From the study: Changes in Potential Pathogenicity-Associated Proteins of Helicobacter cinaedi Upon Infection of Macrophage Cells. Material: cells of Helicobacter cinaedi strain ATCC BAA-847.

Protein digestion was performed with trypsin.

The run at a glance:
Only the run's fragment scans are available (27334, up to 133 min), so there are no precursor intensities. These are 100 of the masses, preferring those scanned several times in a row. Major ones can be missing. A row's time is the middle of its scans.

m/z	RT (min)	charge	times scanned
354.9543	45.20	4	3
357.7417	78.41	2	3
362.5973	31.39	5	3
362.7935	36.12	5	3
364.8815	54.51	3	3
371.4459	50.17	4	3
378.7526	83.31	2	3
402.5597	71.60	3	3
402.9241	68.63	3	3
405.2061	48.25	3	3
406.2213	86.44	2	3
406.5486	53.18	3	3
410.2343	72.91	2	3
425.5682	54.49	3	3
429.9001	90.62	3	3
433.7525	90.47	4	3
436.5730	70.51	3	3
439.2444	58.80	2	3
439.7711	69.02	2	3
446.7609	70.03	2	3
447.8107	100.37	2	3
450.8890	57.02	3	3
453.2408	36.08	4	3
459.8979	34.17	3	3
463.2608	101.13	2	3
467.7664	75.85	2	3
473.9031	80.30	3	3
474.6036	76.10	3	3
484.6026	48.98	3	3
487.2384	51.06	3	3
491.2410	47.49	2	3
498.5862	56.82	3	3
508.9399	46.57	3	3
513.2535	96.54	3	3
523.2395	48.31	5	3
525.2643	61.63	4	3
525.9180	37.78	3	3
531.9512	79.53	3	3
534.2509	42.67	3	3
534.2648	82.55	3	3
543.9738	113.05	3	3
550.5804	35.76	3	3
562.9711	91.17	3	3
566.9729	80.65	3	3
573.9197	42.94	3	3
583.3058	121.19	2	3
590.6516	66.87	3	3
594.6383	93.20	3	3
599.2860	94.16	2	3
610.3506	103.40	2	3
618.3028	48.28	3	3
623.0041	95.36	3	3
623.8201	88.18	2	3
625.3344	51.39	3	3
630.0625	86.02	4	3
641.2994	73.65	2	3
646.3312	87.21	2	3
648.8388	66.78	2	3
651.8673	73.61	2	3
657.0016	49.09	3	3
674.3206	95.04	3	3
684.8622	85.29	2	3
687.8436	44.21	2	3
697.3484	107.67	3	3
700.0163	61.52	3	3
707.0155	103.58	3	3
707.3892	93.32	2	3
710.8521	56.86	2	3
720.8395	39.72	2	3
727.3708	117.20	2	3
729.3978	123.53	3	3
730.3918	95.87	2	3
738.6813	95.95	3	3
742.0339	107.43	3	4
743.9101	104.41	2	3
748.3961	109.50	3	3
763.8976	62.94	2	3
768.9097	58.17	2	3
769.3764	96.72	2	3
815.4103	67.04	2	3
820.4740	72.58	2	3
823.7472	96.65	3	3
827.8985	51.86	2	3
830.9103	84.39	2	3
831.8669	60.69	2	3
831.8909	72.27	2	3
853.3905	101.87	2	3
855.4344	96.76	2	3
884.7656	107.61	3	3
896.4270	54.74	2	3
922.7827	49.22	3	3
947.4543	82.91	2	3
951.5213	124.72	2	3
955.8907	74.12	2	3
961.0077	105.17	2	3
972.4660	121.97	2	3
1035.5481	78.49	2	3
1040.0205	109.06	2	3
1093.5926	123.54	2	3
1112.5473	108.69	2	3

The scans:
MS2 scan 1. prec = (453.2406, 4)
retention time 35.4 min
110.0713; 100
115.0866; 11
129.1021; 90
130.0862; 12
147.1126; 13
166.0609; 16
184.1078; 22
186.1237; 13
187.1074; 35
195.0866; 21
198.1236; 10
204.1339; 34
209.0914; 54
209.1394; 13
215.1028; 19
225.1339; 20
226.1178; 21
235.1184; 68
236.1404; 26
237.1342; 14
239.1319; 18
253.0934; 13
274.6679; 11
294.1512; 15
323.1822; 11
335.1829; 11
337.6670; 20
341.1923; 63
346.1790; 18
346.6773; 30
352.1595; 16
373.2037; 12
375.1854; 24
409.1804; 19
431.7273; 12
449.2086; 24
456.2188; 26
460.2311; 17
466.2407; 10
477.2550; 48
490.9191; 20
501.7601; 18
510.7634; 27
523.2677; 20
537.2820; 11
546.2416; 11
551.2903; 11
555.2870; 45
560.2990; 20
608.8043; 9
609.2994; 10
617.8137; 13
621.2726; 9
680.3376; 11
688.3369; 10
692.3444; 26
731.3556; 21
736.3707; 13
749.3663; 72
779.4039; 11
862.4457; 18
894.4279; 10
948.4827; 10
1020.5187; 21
Best hit: NKPHVN[Deamidated]VGTIGHVDHGK
Reliability: almost certain, 98%
Peak labels: 110.0713: imm(H), 129.1021: y1-H2O, 749.3663: y7, 235.1184: internal-PH, 341.1923: y3, 477.2550: b4, 555.2870: y5, 187.1074: y2-NH3, 204.1339: y2, 346.6773: y6²⁺, 510.7634: y10²⁺, 692.3444: y6, 456.2188: y4, 375.1854: y7²⁺, 731.3556: y7-H2O, 226.1178: b2-NH3, 1020.5187: y10, 195.0866: internal-GH, 560.2990: y11²⁺, 225.1339: b2-H2O, 523.2677: y15³⁺, 337.6670: b6-NH3²⁺, 490.9191: y14³⁺, 215.1028: internal-VN[Deamidated], 409.1804: internal-GHVD, 501.7601: y10-H2O²⁺, 862.4457: y8, 346.1790: b6²⁺, 239.1319: b4²⁺, 460.2311: b4-NH3, 352.1595: internal-HVN[Deamidated], 237.1342: internal-HV, 617.8137: y12²⁺, 253.0934: internal-DH, 186.1237: y2-H2O, 209.1394: internal-HV-CO, 147.1126: y1, 431.7273: y8²⁺, 130.0862: y1-NH3, 323.1822: y3-H2O, 551.2903: b11-NH3²⁺, 537.2820: y5-H2O, 609.2994: y12-NH3²⁺, 948.4827: b9, 608.8043: y12-H2O²⁺

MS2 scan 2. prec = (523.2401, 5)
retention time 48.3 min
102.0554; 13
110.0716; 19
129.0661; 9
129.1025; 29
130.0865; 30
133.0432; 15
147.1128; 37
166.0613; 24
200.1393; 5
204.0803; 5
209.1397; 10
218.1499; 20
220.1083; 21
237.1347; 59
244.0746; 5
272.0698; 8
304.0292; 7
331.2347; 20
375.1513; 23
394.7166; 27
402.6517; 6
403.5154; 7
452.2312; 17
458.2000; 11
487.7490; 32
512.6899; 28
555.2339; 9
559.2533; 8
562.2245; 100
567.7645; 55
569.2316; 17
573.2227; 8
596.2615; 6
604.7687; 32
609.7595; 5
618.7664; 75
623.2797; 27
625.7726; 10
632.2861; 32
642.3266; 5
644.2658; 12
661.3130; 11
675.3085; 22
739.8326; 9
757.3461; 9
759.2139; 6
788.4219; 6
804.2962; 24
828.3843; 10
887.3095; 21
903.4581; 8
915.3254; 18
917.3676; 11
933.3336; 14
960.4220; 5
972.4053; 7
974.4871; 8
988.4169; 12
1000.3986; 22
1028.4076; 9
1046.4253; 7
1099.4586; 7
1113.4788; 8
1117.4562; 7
Best hit: VHKEC[Carbamidomethyl]C[Carbamidomethyl]HGDLLEC[Carbamidomethyl]ADDRADLAK
Reliability: almost certain, 99%
Peak labels: 562.2245: b9²⁺, 618.7664: b10²⁺, 237.1347: b2, 567.7645: y10²⁺, 147.1128: y1, 632.2861: y11²⁺, 487.7490: y9²⁺, 130.0865: y1-NH3, 129.1025: y1-H2O, 623.2797: y11-H2O²⁺, 394.7166: y7²⁺, 375.1513: b9³⁺, 675.3085: b11²⁺, 218.1499: y2, 331.2347: y3, 110.0716: imm(H), 452.2312: y8²⁺, 133.0432: imm(C(cam)), 102.0554: imm(E), 458.2000: internal-ADDR, 209.1397: a2, 739.8326: b12²⁺, 555.2339: internal-HKEC[Carbamidomethyl], 559.2533: y10-NH3²⁺, 974.4871: y9, 903.4581: y8, 788.4219: y7, 200.1393: y2-H2O, 609.7595: b10-H2O²⁺

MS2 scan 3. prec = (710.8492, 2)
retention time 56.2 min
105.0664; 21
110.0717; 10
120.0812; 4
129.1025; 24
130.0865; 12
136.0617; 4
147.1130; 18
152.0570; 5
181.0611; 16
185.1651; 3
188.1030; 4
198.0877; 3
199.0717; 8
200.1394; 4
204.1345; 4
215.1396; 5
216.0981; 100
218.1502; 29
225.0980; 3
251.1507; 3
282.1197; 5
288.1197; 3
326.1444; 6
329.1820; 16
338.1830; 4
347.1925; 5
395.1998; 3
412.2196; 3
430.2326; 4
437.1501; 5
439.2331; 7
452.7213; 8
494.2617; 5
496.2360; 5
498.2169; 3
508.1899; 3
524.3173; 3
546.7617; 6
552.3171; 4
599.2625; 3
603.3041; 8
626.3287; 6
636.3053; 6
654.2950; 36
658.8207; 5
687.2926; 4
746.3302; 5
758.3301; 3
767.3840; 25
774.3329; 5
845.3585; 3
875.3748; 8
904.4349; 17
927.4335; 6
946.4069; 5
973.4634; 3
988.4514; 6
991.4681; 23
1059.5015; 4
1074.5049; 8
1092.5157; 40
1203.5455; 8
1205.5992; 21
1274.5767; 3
Best hit: SQITSHIC[Carbamidomethyl]FEAK
Reliability: almost certain, 99%
Peak labels: 216.0981: b2, 1092.5157: y9, 654.2950: y5, 218.1502: y2, 767.3840: y6, 129.1025: y1-H2O, 991.4681: y8, 1205.5992: y10, 147.1130: y1, 904.4349: y7, 329.1820: b3, 130.0865: y1-NH3, 110.0717: imm(H), 603.3041: y10²⁺, 199.0717: b2-NH3, 452.7213: y7²⁺, 1203.5455: b10, 1074.5049: b9, 439.2331: internal-ITSH, 546.7617: y9²⁺, 927.4335: b8, 326.1444: internal-TSH, 636.3053: b6-H2O, 437.1501: internal-C[Carbamidomethyl]FE, 494.2617: y4, 496.2360: y8²⁺, 215.1396: internal-IT, 658.8207: y11-NH3²⁺, 347.1925: y3, 200.1394: y2-H2O, 338.1830: internal-SHI, 120.0812: imm(F), 188.1030: a2, 430.2326: b4, 198.0877: b2-H2O, 251.1507: internal-HI, 508.1899: internal-C[Carbamidomethyl]FEA, 412.2196: b4-H2O, 973.4634: y8-H2O, 225.0980: internal-SH, 1274.5767: b11, 498.2169: internal-SHIC[Carbamidomethyl]

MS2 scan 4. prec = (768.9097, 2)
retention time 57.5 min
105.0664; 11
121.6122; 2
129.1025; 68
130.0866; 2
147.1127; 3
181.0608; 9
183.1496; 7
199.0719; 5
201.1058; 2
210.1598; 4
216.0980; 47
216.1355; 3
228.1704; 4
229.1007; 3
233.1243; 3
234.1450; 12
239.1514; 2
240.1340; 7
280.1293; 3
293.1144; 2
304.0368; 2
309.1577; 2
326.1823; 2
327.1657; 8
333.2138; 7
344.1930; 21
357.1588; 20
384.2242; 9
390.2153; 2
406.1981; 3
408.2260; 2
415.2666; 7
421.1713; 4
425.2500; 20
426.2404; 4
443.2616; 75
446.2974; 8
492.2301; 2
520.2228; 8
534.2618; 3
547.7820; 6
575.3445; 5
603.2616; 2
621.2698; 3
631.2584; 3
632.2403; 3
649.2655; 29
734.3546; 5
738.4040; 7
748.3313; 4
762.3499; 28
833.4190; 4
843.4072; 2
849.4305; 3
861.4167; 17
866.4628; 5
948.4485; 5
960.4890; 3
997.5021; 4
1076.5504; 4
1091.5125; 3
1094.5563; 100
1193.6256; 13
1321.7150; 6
Best hit: SQKVPMQYEIVSK
Reliability: almost certain, 99%
Peak labels: 1094.5563: y9, 443.2616: b4, 129.1025: y1-H2O, 216.0980: b2, 649.2655: internal-PMQYE, 762.3499: internal-PMQYEI, 344.1930: b3, 357.1588: internal-PMQ, 425.2500: b4-H2O, 1193.6256: y10, 234.1450: y2, 520.2228: internal-PMQY, 327.1657: b3-NH3, 446.2974: y4, 415.2666: a4, 738.4040: y6, 333.2138: y3, 1321.7150: y11, 547.7820: y9²⁺, 866.4628: y7, 575.3445: y5, 199.0719: b2-NH3, 997.5021: y8, 1076.5504: y9-H2O, 228.1704: internal-KV, 421.1713: internal-QYE, 147.1127: y1, 229.1007: internal-PM, 849.4305: y7-NH3, 406.1981: internal-YEI, 1091.5125: b9, 216.1355: y2-H2O, 326.1823: b3-H2O, 293.1144: internal-YE, 201.1058: internal-PM-CO, 130.0866: y1-NH3

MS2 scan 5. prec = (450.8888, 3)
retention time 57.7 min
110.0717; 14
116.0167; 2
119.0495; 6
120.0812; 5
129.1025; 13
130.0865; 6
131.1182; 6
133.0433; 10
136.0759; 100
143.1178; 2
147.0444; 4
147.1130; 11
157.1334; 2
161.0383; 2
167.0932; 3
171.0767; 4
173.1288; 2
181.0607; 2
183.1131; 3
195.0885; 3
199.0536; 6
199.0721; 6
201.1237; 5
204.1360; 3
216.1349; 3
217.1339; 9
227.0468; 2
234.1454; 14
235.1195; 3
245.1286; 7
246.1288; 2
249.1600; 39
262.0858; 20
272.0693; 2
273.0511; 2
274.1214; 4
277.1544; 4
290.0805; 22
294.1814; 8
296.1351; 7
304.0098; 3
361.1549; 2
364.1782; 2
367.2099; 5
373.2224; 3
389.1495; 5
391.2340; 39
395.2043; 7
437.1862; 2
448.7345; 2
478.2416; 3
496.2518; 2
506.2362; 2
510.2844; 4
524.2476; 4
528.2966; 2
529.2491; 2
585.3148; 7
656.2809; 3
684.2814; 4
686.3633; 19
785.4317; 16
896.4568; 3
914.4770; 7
Best hit: YLC[Carbamidomethyl]EVTGHPFK
Reliability: almost certain, 99%
Peak labels: 136.0759: imm(Y), 391.2340: y3, 249.1600: a2, 290.0805: internal-C[Carbamidomethyl]E, 262.0858: internal-C[Carbamidomethyl]E-CO, 686.3633: y6, 785.4317: y7, 110.0717: imm(H), 129.1025: y1-H2O, 147.1130: y1, 133.0433: imm(C(cam)), 217.1339: internal-PF-CO, 294.1814: y2, 245.1286: internal-PF, 296.1351: internal-TGH, 585.3148: y5, 914.4770: y8, 395.2043: internal-VTGH, 130.0865: y1-NH3, 201.1237: internal-VT, 120.0812: imm(F), 389.1495: internal-C[Carbamidomethyl]EV, 277.1544: b2, 510.2844: y4-H2O, 274.1214: internal-LC[Carbamidomethyl], 183.1131: internal-VT-H2O, 235.1195: internal-HP, 896.4568: y8-H2O, 167.0932: internal-GH-CO, 195.0885: internal-GH, 373.2224: y3-H2O, 173.1288: internal-VT-CO, 528.2966: y4, 246.1288: internal-LC[Carbamidomethyl]-CO, 272.0693: internal-C[Carbamidomethyl]E-H2O, 448.7345: y8-H2O²⁺, 437.1862: b3

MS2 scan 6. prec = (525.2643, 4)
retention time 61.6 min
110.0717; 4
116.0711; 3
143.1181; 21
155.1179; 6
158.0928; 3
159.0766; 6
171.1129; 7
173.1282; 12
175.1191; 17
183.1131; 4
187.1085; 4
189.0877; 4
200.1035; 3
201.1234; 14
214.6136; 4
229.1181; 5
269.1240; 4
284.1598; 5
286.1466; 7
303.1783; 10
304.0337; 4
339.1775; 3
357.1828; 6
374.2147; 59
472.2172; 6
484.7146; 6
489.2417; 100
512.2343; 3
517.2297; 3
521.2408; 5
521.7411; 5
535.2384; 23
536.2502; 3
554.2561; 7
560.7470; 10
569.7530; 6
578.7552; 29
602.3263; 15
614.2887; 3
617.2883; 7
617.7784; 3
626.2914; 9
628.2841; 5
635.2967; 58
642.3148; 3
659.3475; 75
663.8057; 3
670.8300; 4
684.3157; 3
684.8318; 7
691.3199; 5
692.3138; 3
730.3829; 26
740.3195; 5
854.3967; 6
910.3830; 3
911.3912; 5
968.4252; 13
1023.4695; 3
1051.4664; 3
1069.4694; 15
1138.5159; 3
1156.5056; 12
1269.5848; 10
Best hit: ISTGGYHHSTLDVAGLDAQR
Reliability: almost certain, 98%
Peak labels: 489.2417: y4, 659.3475: y6, 374.2147: y3, 635.2967: b12²⁺, 730.3829: y7, 143.1181: internal-VA-CO, 175.1191: y1, 602.3263: y5, 201.1234: b2, 173.1282: a2, 1269.5848: b12, 303.1783: y2, 626.2914: b12-H2O²⁺, 171.1129: internal-VA, 684.8318: b13²⁺, 159.0766: internal-TG, 472.2172: y4-NH3, 521.7411: b10²⁺ 13C, 521.2408: b10²⁺, 284.1598: b3-H2O, 229.1181: internal-LD, 110.0717: imm(H), 183.1131: b2-H2O, 189.0877: internal-ST, 158.0928: y1-NH3, 200.1035: internal-AQ, 512.2343: b10-H2O²⁺, 1023.4695: b10-H2O, 642.3148: y6-NH3

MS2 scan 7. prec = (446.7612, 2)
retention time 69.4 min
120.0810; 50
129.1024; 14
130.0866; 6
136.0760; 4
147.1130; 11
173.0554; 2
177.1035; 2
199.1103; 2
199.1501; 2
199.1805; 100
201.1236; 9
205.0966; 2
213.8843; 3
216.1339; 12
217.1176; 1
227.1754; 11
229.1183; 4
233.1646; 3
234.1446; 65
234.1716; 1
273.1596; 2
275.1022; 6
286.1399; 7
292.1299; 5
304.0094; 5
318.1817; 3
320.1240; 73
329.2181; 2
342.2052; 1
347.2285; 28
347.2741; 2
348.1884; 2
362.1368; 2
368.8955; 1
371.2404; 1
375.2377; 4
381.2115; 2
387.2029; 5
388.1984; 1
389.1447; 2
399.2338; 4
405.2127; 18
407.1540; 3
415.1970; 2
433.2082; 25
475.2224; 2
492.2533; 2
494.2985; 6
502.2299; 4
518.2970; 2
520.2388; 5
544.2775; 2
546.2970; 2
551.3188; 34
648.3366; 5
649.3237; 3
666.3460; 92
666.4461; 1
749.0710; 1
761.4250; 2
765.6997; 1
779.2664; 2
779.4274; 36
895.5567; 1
Best hit: IIDGFISK
Reliability: almost certain, 99%
Peak labels: 199.1805: a2, 666.3460: y6, 320.1240: internal-DGF, 234.1446: y2, 120.0810: imm(F), 779.4274: y7, 551.3188: y5, 347.2285: y3, 433.2082: internal-IDGF, 405.2127: internal-GFIS, 129.1024: y1-H2O, 216.1339: y2-H2O, 227.1754: b2, 147.1130: y1, 201.1236: internal-IS, 286.1399: internal-IDG, 130.0866: y1-NH3, 494.2985: y4, 648.3366: y6-H2O, 229.1183: internal-ID, 318.1817: internal-GFI, 649.3237: y6-NH3, 173.0554: internal-DG, 518.2970: a5, 177.1035: internal-GF-CO, 329.2181: y3-H2O, 205.0966: internal-GF, 381.2115: b4-H2O, 546.2970: b5, 761.4250: y7-H2O, 342.2052: b3, 217.1176: y2-NH3

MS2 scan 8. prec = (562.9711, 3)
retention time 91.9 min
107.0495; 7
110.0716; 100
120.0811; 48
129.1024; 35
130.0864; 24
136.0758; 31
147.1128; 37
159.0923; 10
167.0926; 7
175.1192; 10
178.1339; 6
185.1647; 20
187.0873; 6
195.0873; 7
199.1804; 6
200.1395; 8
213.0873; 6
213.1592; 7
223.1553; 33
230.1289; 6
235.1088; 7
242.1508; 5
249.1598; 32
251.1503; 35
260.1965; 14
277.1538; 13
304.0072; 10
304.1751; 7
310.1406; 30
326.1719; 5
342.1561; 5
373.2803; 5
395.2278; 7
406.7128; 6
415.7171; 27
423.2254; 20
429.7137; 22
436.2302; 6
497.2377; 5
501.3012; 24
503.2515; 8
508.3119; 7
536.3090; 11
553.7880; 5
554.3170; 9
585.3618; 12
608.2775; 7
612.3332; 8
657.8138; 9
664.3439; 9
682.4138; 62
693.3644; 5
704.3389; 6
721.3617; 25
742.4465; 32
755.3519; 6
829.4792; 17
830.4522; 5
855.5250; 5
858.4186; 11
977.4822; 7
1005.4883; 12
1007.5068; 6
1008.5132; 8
Best hit: HLANLDGHFPPDLLK
Reliability: almost certain, 99%
Peak labels: 110.0716: imm(H), 682.4138: y6, 120.0811: imm(F), 147.1128: y1, 129.1024: y1-H2O, 251.1503: b2, 223.1553: a2, 310.1406: internal-PPD, 721.3617: b7, 130.0864: y1-NH3, 429.7137: b8²⁺, 423.2254: internal-PPDL, 829.4792: y7, 260.1965: y2, 585.3618: y5, 1005.4883: b9, 536.3090: internal-PPDLL, 858.4186: b8, 657.8138: b12²⁺, 664.3439: b6, 503.2515: b9²⁺, 167.0926: internal-GH-CO, 195.0873: internal-GH, 304.1751: b3-H2O, 436.2302: b4, 704.3389: b7-NH3, 213.0873: internal-PD, 326.1719: internal-PDL, 693.3644: a7, 373.2803: y3, 342.1561: internal-GHF

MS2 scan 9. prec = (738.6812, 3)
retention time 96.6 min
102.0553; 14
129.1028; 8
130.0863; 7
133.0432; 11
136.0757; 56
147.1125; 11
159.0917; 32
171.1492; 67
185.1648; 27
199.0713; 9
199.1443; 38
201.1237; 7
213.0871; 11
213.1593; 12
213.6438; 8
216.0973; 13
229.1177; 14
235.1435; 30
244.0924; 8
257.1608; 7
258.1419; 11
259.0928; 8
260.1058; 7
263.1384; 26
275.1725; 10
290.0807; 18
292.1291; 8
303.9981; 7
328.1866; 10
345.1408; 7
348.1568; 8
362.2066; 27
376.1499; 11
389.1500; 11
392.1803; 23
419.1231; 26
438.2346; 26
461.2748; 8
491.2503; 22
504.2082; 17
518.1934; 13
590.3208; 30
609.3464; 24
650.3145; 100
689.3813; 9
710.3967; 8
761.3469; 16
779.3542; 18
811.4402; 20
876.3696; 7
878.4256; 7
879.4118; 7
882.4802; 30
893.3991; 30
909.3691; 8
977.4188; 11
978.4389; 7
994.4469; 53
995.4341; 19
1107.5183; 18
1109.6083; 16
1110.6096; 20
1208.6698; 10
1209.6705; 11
Best hit: VVYVEVC[Carbamidomethyl]EEITNEPDYQK
Reliability: almost certain, 99%
Peak labels: 650.3145: y5, 171.1492: a2, 136.0757: imm(Y), 994.4469: y8, 199.1443: b2, 590.3208: b5, 235.1435: internal-VY-CO, 893.3991: y7, 362.2066: b3, 438.2346: y3, 263.1384: internal-VY, 419.1231: internal-C[Carbamidomethyl]EE, 392.1803: internal-YVE, 491.2503: internal-VYVE, 1107.5183: precursor²⁺, 779.3542: y6, 290.0807: internal-C[Carbamidomethyl]E, 504.2082: internal-PDYQ, 761.3469: y6-H2O, 229.1177: internal-VE, 102.0553: imm(E), 518.1934: internal-EVC[Carbamidomethyl]E, 216.0973: internal-TN, 389.1500: internal-EVC[Carbamidomethyl], 258.1419: y2-NH3, 213.0871: internal-PD, 376.1499: internal-PDY, 147.1125: y1, 133.0432: imm(C(cam)), 977.4188: y8-NH3, 275.1725: y2, 328.1866: internal-VEV, 689.3813: b6, 129.1028: y1-H2O, 259.0928: internal-EE, 461.2748: b4, 244.0924: internal-NE, 292.1291: internal-YQ, 257.1608: y2-H2O, 130.0863: y1-NH3, 345.1408: internal-TNE, 876.3696: y7-NH3, 201.1237: internal-VE-CO, 260.1058: internal-VC[Carbamidomethyl]
Likely also present: IVWSGNPSYVNIATTPHISR, 3+, precursor 738.06. Ions: 213.1593: b2, 609.3464: y5, 710.3967: y6, 811.4402: y7, 882.4802: y8, 1109.6083: y10, 1208.6698: y11

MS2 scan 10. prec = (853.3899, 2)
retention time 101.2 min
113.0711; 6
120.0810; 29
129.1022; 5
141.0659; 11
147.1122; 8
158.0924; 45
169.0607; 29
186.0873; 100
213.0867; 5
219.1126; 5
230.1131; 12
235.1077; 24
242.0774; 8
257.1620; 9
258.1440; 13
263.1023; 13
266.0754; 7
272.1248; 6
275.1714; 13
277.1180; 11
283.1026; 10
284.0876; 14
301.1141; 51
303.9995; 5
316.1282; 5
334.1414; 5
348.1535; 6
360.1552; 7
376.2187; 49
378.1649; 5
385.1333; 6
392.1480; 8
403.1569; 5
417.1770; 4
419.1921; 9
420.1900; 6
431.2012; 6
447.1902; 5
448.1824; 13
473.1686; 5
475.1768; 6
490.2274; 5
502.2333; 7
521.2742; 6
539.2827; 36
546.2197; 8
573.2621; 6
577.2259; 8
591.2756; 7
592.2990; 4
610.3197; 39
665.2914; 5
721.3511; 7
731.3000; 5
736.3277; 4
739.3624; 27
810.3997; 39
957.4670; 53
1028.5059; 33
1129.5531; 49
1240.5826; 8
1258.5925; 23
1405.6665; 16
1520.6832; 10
Best hit: NADFETAFAEAYTQK
Reliability: almost certain, 99%
Peak labels: 186.0873: b2, 957.4670: y8, 301.1141: b3, 376.2187: y3, 1129.5531: y10, 158.0924: a2, 810.3997: y7, 610.3197: y5, 539.2827: y4, 1028.5059: y9, 120.0810: imm(F), 169.0607: b2-NH3, 739.3624: y6, 235.1077: internal-AY, 1258.5925: y11, 1405.6665: y12, 284.0876: b3-NH3, 263.1023: internal-DF, 258.1440: y2-NH3, 448.1824: b4, 275.1714: y2, 230.1131: internal-TQ, 277.1180: internal-FE, 1520.6832: y13, 283.1026: b3-H2O, 419.1921: internal-AFAE, 257.1620: y2-H2O, 1240.5826: y11-H2O, 577.2259: b5, 392.1480: internal-DFE, 147.1122: y1, 721.3511: y6-H2O, 360.1552: internal-FET-H2O, 521.2742: y4-H2O, 272.1248: internal-AEA, 420.1900: a4, 348.1535: internal-FAE, 378.1649: internal-FET, 219.1126: internal-AF, 731.3000: b7-H2O, 129.1022: y1-H2O, 334.1414: internal-ADF

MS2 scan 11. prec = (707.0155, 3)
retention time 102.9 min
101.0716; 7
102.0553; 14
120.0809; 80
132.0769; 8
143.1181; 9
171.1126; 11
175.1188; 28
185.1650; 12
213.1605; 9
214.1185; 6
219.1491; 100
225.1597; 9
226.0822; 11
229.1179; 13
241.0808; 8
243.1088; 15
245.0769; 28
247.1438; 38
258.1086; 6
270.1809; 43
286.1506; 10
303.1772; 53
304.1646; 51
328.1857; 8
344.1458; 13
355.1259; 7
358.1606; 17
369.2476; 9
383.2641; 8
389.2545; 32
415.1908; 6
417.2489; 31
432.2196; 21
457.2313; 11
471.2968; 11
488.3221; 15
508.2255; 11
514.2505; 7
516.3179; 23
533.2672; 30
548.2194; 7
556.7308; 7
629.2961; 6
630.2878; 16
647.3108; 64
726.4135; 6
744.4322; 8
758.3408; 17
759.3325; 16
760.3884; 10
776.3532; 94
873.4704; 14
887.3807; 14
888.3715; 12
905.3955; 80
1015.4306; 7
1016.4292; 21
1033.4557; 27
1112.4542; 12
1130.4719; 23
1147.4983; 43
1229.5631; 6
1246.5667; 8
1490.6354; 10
Best hit: FVGLVIDEVNQEENTEQR
Reliability: almost certain, 99%
Peak labels: 219.1491: a2, 776.3532: y6, 905.3955: y7, 120.0809: imm(F), 647.3108: y5, 303.1772: y2, 304.1646: b3, 270.1809: internal-VGL, 1147.4983: y9, 247.1438: b2, 389.2545: a4, 417.2489: b4, 533.2672: y4, 175.1188: y1, 245.0769: internal-DE, 1033.4557: y8, 516.3179: b5, 1130.4719: y9-NH3, 1016.4292: y8-NH3, 432.2196: y3, 358.1606: internal-IDE, 758.3408: y6-H2O, 759.3325: y6-NH3, 630.2878: y5-NH3, 243.1088: internal-NQ, 488.3221: a5, 102.0553: imm(E), 887.3807: y7-H2O, 873.4704: b8, 229.1179: internal-ID, 344.1458: internal-DEV, 185.1650: internal-LV-CO, 888.3715: y7-NH3, 171.1126: internal-GL, 457.2313: internal-VIDE, 508.2255: y8-H2O²⁺, 1490.6354: y12, 369.2476: internal-VGLV, 143.1181: internal-GL-CO, 213.1605: internal-LV, 328.1857: internal-VID, 1246.5667: y10, 383.2641: internal-GLVI, 744.4322: b7, 101.0716: imm(Q), 258.1086: internal-QE, 726.4135: b7-H2O, 214.1185: internal-VN, 415.1908: y3-NH3, 629.2961: y5-H2O

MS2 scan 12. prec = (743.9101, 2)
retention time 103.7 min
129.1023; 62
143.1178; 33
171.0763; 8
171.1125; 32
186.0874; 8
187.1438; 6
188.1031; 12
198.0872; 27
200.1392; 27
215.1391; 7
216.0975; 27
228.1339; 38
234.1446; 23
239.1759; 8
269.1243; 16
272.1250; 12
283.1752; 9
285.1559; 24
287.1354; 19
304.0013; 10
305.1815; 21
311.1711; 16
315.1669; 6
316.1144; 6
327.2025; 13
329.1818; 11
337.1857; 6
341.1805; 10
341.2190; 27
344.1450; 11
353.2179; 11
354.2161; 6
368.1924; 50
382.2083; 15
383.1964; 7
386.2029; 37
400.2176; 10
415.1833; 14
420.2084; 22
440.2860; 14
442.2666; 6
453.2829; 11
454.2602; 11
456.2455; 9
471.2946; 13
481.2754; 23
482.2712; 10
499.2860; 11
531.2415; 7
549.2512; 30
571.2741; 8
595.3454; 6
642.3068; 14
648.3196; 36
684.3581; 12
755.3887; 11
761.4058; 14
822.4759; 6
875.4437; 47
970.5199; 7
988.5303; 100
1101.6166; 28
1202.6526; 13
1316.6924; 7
Best hit: VANTIINIVEDAKS
Reliability: almost certain, 99%
Peak labels: 988.5303: y9, 368.1924: b4-H2O, 875.4437: y8, 228.1339: internal-IN, 386.2029: b4, 648.3196: y6, 143.1178: a2, 171.1125: b2, 549.2512: y5, 1101.6166: y10, 216.0975: internal-NT, 341.2190: internal-IIN, 200.1392: internal-AK, 198.0872: internal-NT-H2O, 285.1559: b3, 234.1446: y2, 481.2754: b5-H2O, 420.2084: y4, 305.1815: y3, 287.1354: internal-ANT, 269.1243: internal-ANT-H2O, 311.1711: internal-NTI-H2O, 415.1833: internal-VEDA, 761.4058: y7, 440.2860: internal-INIV, 327.2025: internal-NIV, 1202.6526: y11, 471.2946: a5, 188.1031: internal-NT-CO, 499.2860: b5, 329.1818: internal-NTI, 344.1450: internal-VED, 400.2176: internal-ANTI, 456.2455: internal-NIVE, 186.0874: internal-AN, 531.2415: y5-H2O, 1316.6924: y12, 970.5199: y9-H2O, 215.1391: internal-TI, 315.1669: internal-DAK, 316.1144: internal-EDA, 442.2666: internal-NTII, 187.1438: internal-TI-CO, 595.3454: b6-NH3, 822.4759: b8-NH3

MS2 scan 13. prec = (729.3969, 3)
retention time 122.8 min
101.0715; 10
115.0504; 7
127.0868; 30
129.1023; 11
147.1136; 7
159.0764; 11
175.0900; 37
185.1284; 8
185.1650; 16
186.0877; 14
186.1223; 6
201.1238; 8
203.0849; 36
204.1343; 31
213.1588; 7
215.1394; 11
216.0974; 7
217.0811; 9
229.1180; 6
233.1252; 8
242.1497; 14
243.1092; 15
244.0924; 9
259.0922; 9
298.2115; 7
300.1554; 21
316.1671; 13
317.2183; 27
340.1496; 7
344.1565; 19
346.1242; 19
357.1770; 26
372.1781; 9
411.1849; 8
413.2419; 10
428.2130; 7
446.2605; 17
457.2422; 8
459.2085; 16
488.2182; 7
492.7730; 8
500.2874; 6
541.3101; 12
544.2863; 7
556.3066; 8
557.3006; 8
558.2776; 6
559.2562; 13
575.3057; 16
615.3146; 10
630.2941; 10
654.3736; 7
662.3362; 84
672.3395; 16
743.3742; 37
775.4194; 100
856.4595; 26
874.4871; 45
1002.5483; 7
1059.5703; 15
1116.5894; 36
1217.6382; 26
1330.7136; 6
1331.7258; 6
Best hit: AMLQDIAILTGGQVISEELGK
Reliability: almost certain, 99%
Peak labels: 775.4194: y7, 662.3362: y6, 874.4871: y8, 175.0900: a2, 743.3742: b7, 1116.5894: y11, 203.0849: b2, 204.1343: y2, 317.2183: y3, 357.1770: internal-LQD, 1217.6382: y12, 856.4595: b8, 300.1554: internal-DIA, 346.1242: internal-SEE, 344.1565: internal-TGGQ, 446.2605: y4, 672.3395: b6, 459.2085: internal-ISEE, 185.1650: internal-VI-CO, 575.3057: y5, 243.1092: internal-GGQ, 1059.5703: y10, 186.0877: internal-GQ, 242.1497: internal-LQ, 559.2562: b5, 316.1671: b3, 129.1023: y1-H2O, 215.1394: internal-LT, 159.0764: internal-TG, 413.2419: internal-DIAI, 101.0715: imm(Q), 244.0924: internal-QD, 259.0922: internal-EE, 217.0811: internal-SE, 372.1781: internal-EEL, 185.1284: internal-IA, 201.1238: internal-IS, 492.7730: y9-H2O²⁺, 147.1136: y1, 298.2115: internal-IAI, 216.0974: internal-TGG, 488.2182: internal-MLQD, 1002.5483: y9, 115.0504: internal-GG, 213.1588: internal-VI, 428.2130: internal-QDIA, 558.2776: y5-NH3, 186.1223: y2-H2O, 1331.7258: y13 13C, 1330.7136: y13, 229.1180: internal-DI

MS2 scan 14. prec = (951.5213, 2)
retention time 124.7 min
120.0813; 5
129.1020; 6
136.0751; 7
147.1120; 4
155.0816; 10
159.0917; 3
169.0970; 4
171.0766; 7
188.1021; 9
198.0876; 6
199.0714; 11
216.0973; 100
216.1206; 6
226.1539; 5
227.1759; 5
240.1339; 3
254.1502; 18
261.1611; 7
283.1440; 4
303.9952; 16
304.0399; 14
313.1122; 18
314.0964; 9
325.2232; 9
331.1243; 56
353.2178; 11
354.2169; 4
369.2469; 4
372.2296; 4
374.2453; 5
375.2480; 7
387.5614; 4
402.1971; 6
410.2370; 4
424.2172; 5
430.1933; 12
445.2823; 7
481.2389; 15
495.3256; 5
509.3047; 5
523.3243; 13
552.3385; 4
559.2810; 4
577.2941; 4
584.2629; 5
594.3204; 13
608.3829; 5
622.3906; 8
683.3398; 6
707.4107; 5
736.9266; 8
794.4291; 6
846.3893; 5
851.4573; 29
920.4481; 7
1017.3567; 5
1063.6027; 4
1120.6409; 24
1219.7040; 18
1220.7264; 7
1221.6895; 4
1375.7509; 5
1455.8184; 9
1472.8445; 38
Best hit: NTDVPGVVGLVGSILGNYK
Reliability: almost certain, 99%
Peak labels: 216.0973: b2, 331.1243: b3, 1472.8445: y15, 851.4573: y8, 1120.6409: y11, 313.1122: b3-H2O, 254.1502: internal-VPG, 1219.7040: y12, 481.2389: y4, 523.3243: internal-PGVVGL, 594.3204: y5, 430.1933: b4, 353.2178: internal-VPGV, 199.0714: b2-NH3, 155.0816: internal-PG, 1455.8184: y15-NH3, 188.1021: a2, 314.0964: b3-NH3, 736.9266: y15²⁺, 136.0751: imm(Y), 683.3398: b7, 198.0876: b2-H2O, 794.4291: y7, 402.1971: a4, 129.1020: y1-H2O, 584.2629: b6, 227.1759: internal-IL, 424.2172: y3, 707.4107: y6, 1063.6027: y10, 369.2469: internal-VVGL, 577.2941: y5-NH3, 147.1120: y1, 410.2370: internal-PGVVG

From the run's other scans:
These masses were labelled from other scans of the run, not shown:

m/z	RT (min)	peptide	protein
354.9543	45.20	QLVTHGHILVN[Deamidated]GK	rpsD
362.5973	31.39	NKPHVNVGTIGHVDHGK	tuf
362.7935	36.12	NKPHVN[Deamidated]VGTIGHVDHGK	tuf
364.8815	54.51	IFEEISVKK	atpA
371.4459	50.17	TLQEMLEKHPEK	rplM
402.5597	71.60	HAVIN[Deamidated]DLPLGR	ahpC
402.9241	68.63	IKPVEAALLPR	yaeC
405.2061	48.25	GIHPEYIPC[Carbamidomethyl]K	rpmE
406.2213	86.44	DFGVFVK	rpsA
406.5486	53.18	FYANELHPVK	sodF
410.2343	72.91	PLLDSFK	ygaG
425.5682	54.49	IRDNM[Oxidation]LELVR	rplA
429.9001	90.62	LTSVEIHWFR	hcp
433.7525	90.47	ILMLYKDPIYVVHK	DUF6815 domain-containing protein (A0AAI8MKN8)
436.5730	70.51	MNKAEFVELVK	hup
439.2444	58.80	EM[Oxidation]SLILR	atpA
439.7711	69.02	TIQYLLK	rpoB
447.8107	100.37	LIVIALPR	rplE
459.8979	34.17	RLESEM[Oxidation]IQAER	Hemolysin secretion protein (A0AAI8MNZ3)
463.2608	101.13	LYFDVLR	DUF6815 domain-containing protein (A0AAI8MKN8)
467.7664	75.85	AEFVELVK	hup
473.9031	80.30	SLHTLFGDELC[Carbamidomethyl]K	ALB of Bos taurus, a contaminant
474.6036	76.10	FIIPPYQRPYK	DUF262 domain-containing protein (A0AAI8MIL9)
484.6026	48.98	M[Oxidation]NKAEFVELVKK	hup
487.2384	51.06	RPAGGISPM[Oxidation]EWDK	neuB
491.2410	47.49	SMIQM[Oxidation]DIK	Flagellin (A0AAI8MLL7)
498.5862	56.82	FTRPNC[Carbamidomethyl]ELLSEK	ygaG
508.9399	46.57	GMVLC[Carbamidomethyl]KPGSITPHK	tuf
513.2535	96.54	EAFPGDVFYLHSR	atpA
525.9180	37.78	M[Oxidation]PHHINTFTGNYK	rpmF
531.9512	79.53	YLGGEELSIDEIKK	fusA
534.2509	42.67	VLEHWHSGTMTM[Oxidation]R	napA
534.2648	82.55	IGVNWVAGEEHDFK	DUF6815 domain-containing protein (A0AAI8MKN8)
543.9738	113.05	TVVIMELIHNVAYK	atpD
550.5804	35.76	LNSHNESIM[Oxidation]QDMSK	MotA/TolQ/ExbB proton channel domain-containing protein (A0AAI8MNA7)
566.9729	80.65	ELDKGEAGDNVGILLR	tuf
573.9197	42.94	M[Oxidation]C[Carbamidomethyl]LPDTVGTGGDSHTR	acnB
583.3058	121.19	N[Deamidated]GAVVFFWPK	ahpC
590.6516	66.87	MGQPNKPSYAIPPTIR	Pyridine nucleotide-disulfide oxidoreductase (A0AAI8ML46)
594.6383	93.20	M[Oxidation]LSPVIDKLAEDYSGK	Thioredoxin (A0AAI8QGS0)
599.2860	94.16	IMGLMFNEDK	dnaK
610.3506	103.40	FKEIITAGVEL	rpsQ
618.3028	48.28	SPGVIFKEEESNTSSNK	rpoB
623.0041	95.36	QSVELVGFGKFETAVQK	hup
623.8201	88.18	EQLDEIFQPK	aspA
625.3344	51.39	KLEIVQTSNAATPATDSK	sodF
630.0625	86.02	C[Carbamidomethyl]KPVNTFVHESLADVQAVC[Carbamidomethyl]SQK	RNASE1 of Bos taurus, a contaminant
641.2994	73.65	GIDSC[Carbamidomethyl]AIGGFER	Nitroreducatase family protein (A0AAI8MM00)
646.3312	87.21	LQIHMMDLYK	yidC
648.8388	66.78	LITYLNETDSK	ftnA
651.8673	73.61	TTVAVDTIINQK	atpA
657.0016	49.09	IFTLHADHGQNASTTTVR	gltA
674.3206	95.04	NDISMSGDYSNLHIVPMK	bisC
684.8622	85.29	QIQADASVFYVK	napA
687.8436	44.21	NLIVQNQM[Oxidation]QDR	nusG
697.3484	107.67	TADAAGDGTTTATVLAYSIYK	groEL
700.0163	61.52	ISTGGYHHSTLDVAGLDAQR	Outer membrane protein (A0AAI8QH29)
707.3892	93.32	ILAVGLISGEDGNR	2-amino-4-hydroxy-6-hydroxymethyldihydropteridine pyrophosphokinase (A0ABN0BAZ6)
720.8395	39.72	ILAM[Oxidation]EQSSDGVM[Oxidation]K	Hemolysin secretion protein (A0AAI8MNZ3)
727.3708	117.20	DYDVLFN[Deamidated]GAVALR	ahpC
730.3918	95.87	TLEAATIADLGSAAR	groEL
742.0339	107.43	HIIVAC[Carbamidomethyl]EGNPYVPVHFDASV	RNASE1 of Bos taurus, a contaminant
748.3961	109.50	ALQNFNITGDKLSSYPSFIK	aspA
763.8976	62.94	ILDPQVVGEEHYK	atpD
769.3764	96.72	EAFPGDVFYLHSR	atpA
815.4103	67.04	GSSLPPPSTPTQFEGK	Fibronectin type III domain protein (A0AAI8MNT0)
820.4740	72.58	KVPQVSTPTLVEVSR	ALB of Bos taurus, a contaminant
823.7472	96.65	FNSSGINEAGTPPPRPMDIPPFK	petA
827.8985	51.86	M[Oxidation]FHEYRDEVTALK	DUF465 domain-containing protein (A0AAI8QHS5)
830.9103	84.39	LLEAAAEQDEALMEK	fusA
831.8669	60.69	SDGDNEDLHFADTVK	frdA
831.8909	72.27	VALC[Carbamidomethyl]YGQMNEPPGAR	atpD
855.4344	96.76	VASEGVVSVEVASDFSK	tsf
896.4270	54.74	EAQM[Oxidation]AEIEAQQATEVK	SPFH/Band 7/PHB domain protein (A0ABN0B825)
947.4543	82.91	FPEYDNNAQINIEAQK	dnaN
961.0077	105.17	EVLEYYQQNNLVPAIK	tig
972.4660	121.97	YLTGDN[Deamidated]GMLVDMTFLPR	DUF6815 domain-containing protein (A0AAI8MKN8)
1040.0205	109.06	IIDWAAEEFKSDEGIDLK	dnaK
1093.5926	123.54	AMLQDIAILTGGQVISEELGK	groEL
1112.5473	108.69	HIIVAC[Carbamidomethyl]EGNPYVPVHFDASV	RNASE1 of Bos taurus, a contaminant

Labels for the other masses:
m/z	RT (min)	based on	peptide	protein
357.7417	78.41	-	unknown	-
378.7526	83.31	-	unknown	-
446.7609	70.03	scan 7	IIDGFISK	adk
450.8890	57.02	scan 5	YLC[Carbamidomethyl]EVTGHPFK	aspA
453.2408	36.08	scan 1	NKPHVN[Deamidated]VGTIGHVDHGK	tuf
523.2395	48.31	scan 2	VHKEC[Carbamidomethyl]C[Carbamidomethyl]HGDLLEC[Carbamidomethyl]ADDRADLAK	ALB of Bos taurus, a contaminant
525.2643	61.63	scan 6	ISTGGYHHSTLDVAGLDAQR	Outer membrane protein (A0AAI8QH29)
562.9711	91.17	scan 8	HLANLDGHFPPDLLK	lon
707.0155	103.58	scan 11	FVGLVIDEVNQEENTEQR	fldA
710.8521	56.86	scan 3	SQITSHIC[Carbamidomethyl]FEAK	dnaN
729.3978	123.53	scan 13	AMLQDIAILTGGQVISEELGK	groEL
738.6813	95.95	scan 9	VVYVEVC[Carbamidomethyl]EEITNEPDYQK	tpx
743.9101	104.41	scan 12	VANTIINIVEDAKS	DUF6815 domain-containing protein (A0AAI8MKN8)
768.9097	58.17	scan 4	SQKVPMQYEIVSK	YceI-like domain protein (A0AAI8MQV1)
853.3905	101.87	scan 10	NADFETAFAEAYTQK	fixO
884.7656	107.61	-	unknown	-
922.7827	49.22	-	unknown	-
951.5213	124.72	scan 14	NTDVPGVVGLVGSILGNYK	serA
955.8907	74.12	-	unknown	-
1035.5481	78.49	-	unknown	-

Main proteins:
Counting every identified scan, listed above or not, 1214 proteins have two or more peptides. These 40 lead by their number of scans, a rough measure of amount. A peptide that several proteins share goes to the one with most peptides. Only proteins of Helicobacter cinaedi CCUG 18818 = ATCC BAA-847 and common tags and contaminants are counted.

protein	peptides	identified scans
Elongation factor Tu (tuf, A0AAI8QHM7)	43	354
Chaperonin GroEL (groEL, A0AAI8QI73)	53	280
Multifunctional fusion protein (rpoB, A0ABN0B7Z4)	128	244
Albumin (ALB, P02769, Bos taurus), a common contaminant	50	181
Elongation factor G (fusA, A0AAI8MNR2)	47	158
ATP synthase subunit beta (atpD, A0AAI8QH18)	37	154
Flagellin (flaA_1, A0AAI8MLL7)	26	149
DUF6815 domain-containing protein (HCBAA847_0066, A0AAI8MKN8)	34	143
Isocitrate dehydrogenase [NADP] (HCBAA847_2314, A0AAI8MQD2)	45	134
Aconitate hydratase B (acnB, A0AAI8QH17)	50	129
Fumarate reductase flavoprotein subunit (frdA, A0AAI8MPC7)	37	121
26 kDa antigen (ahpC, A0AAI8QGK0)	19	117
DNA-binding protein HU (hup, A0AAI8QHU3)	18	105
Chaperone protein DnaK (dnaK, A0AAI8MM49)	43	102
Biotin sulfoxide reductase (bisC, A0AAI8MPH3)	42	95
YceI-like domain protein (HCBAA847_2166, A0AAI8MQV1)	24	95
Ribonuclease pancreatic (RNASE1, P61823, Bos taurus), a common contaminant	8	91
ATP synthase subunit alpha (atpA, A0ABN0BD88)	25	86
histidine kinase (cheA, A0AAI8QHY6)	41	81
Chaperone protein ClpB (clpA, A0AAI8MLV8)	43	80
Nitrate reductase (napA, A0AAI8QH72)	38	79
Methyl-accepting transducer domain-containing protein (HCBAA847_0440, A0AAI8MMK2)	37	77
Aspartate ammonia-lyase (aspA, A0AAI8QH55)	28	77
Ferritin-like protein (napA, A0AAI8MLH8)	14	76
Elongation factor Ts (tsf, A0AAI8QG51)	25	73
Chaperone protein HtpG (htpG, A0AAI8MM16)	37	72
Methyl-accepting chemotaxis protein (HCBAA847_1823, A0AAI8QHS2)	33	71
PPIC-type PPIASE domain protein (HCCG_01073, A0ABN0BAC2)	20	71
5-methyltetrahydropteroyltriglutamate--homocysteine S-methyltransferase (metE, A0AAI8QHW5)	41	67
Phosphoenolpyruvate synthase (ppsA, A0AAI8QG50)	34	67
Outer membrane protein (HCBAA847_1133, A0AAI8QH29)	22	63
Methyl-accepting chemotaxis protein (HCBAA847_0051, A0AAI8MKM9)	22	62
Ribonucleoside-diphosphate reductase (HCBAA847_1083, A0AAI8MMM3)	36	61
S-adenosylmethionine synthase (metK, A0AAI8QG96)	31	61
Fumarate reductase iron-sulfur subunit (frdB, A0AAI8MPD6)	16	61
YceI-like domain protein (HCBAA847_0086, A0AAI8QF86)	16	61
Protein translocase subunit SecA (secA, A0AAI8MM41)	38	60
Cysteine synthase (cysK_2, A0AAI8QFI1)	15	59
Trigger factor (tig, A0AAI8ML35)	28	58
Glutamate dehydrogenase (gdhA, A0AAI8MPV1)	26	58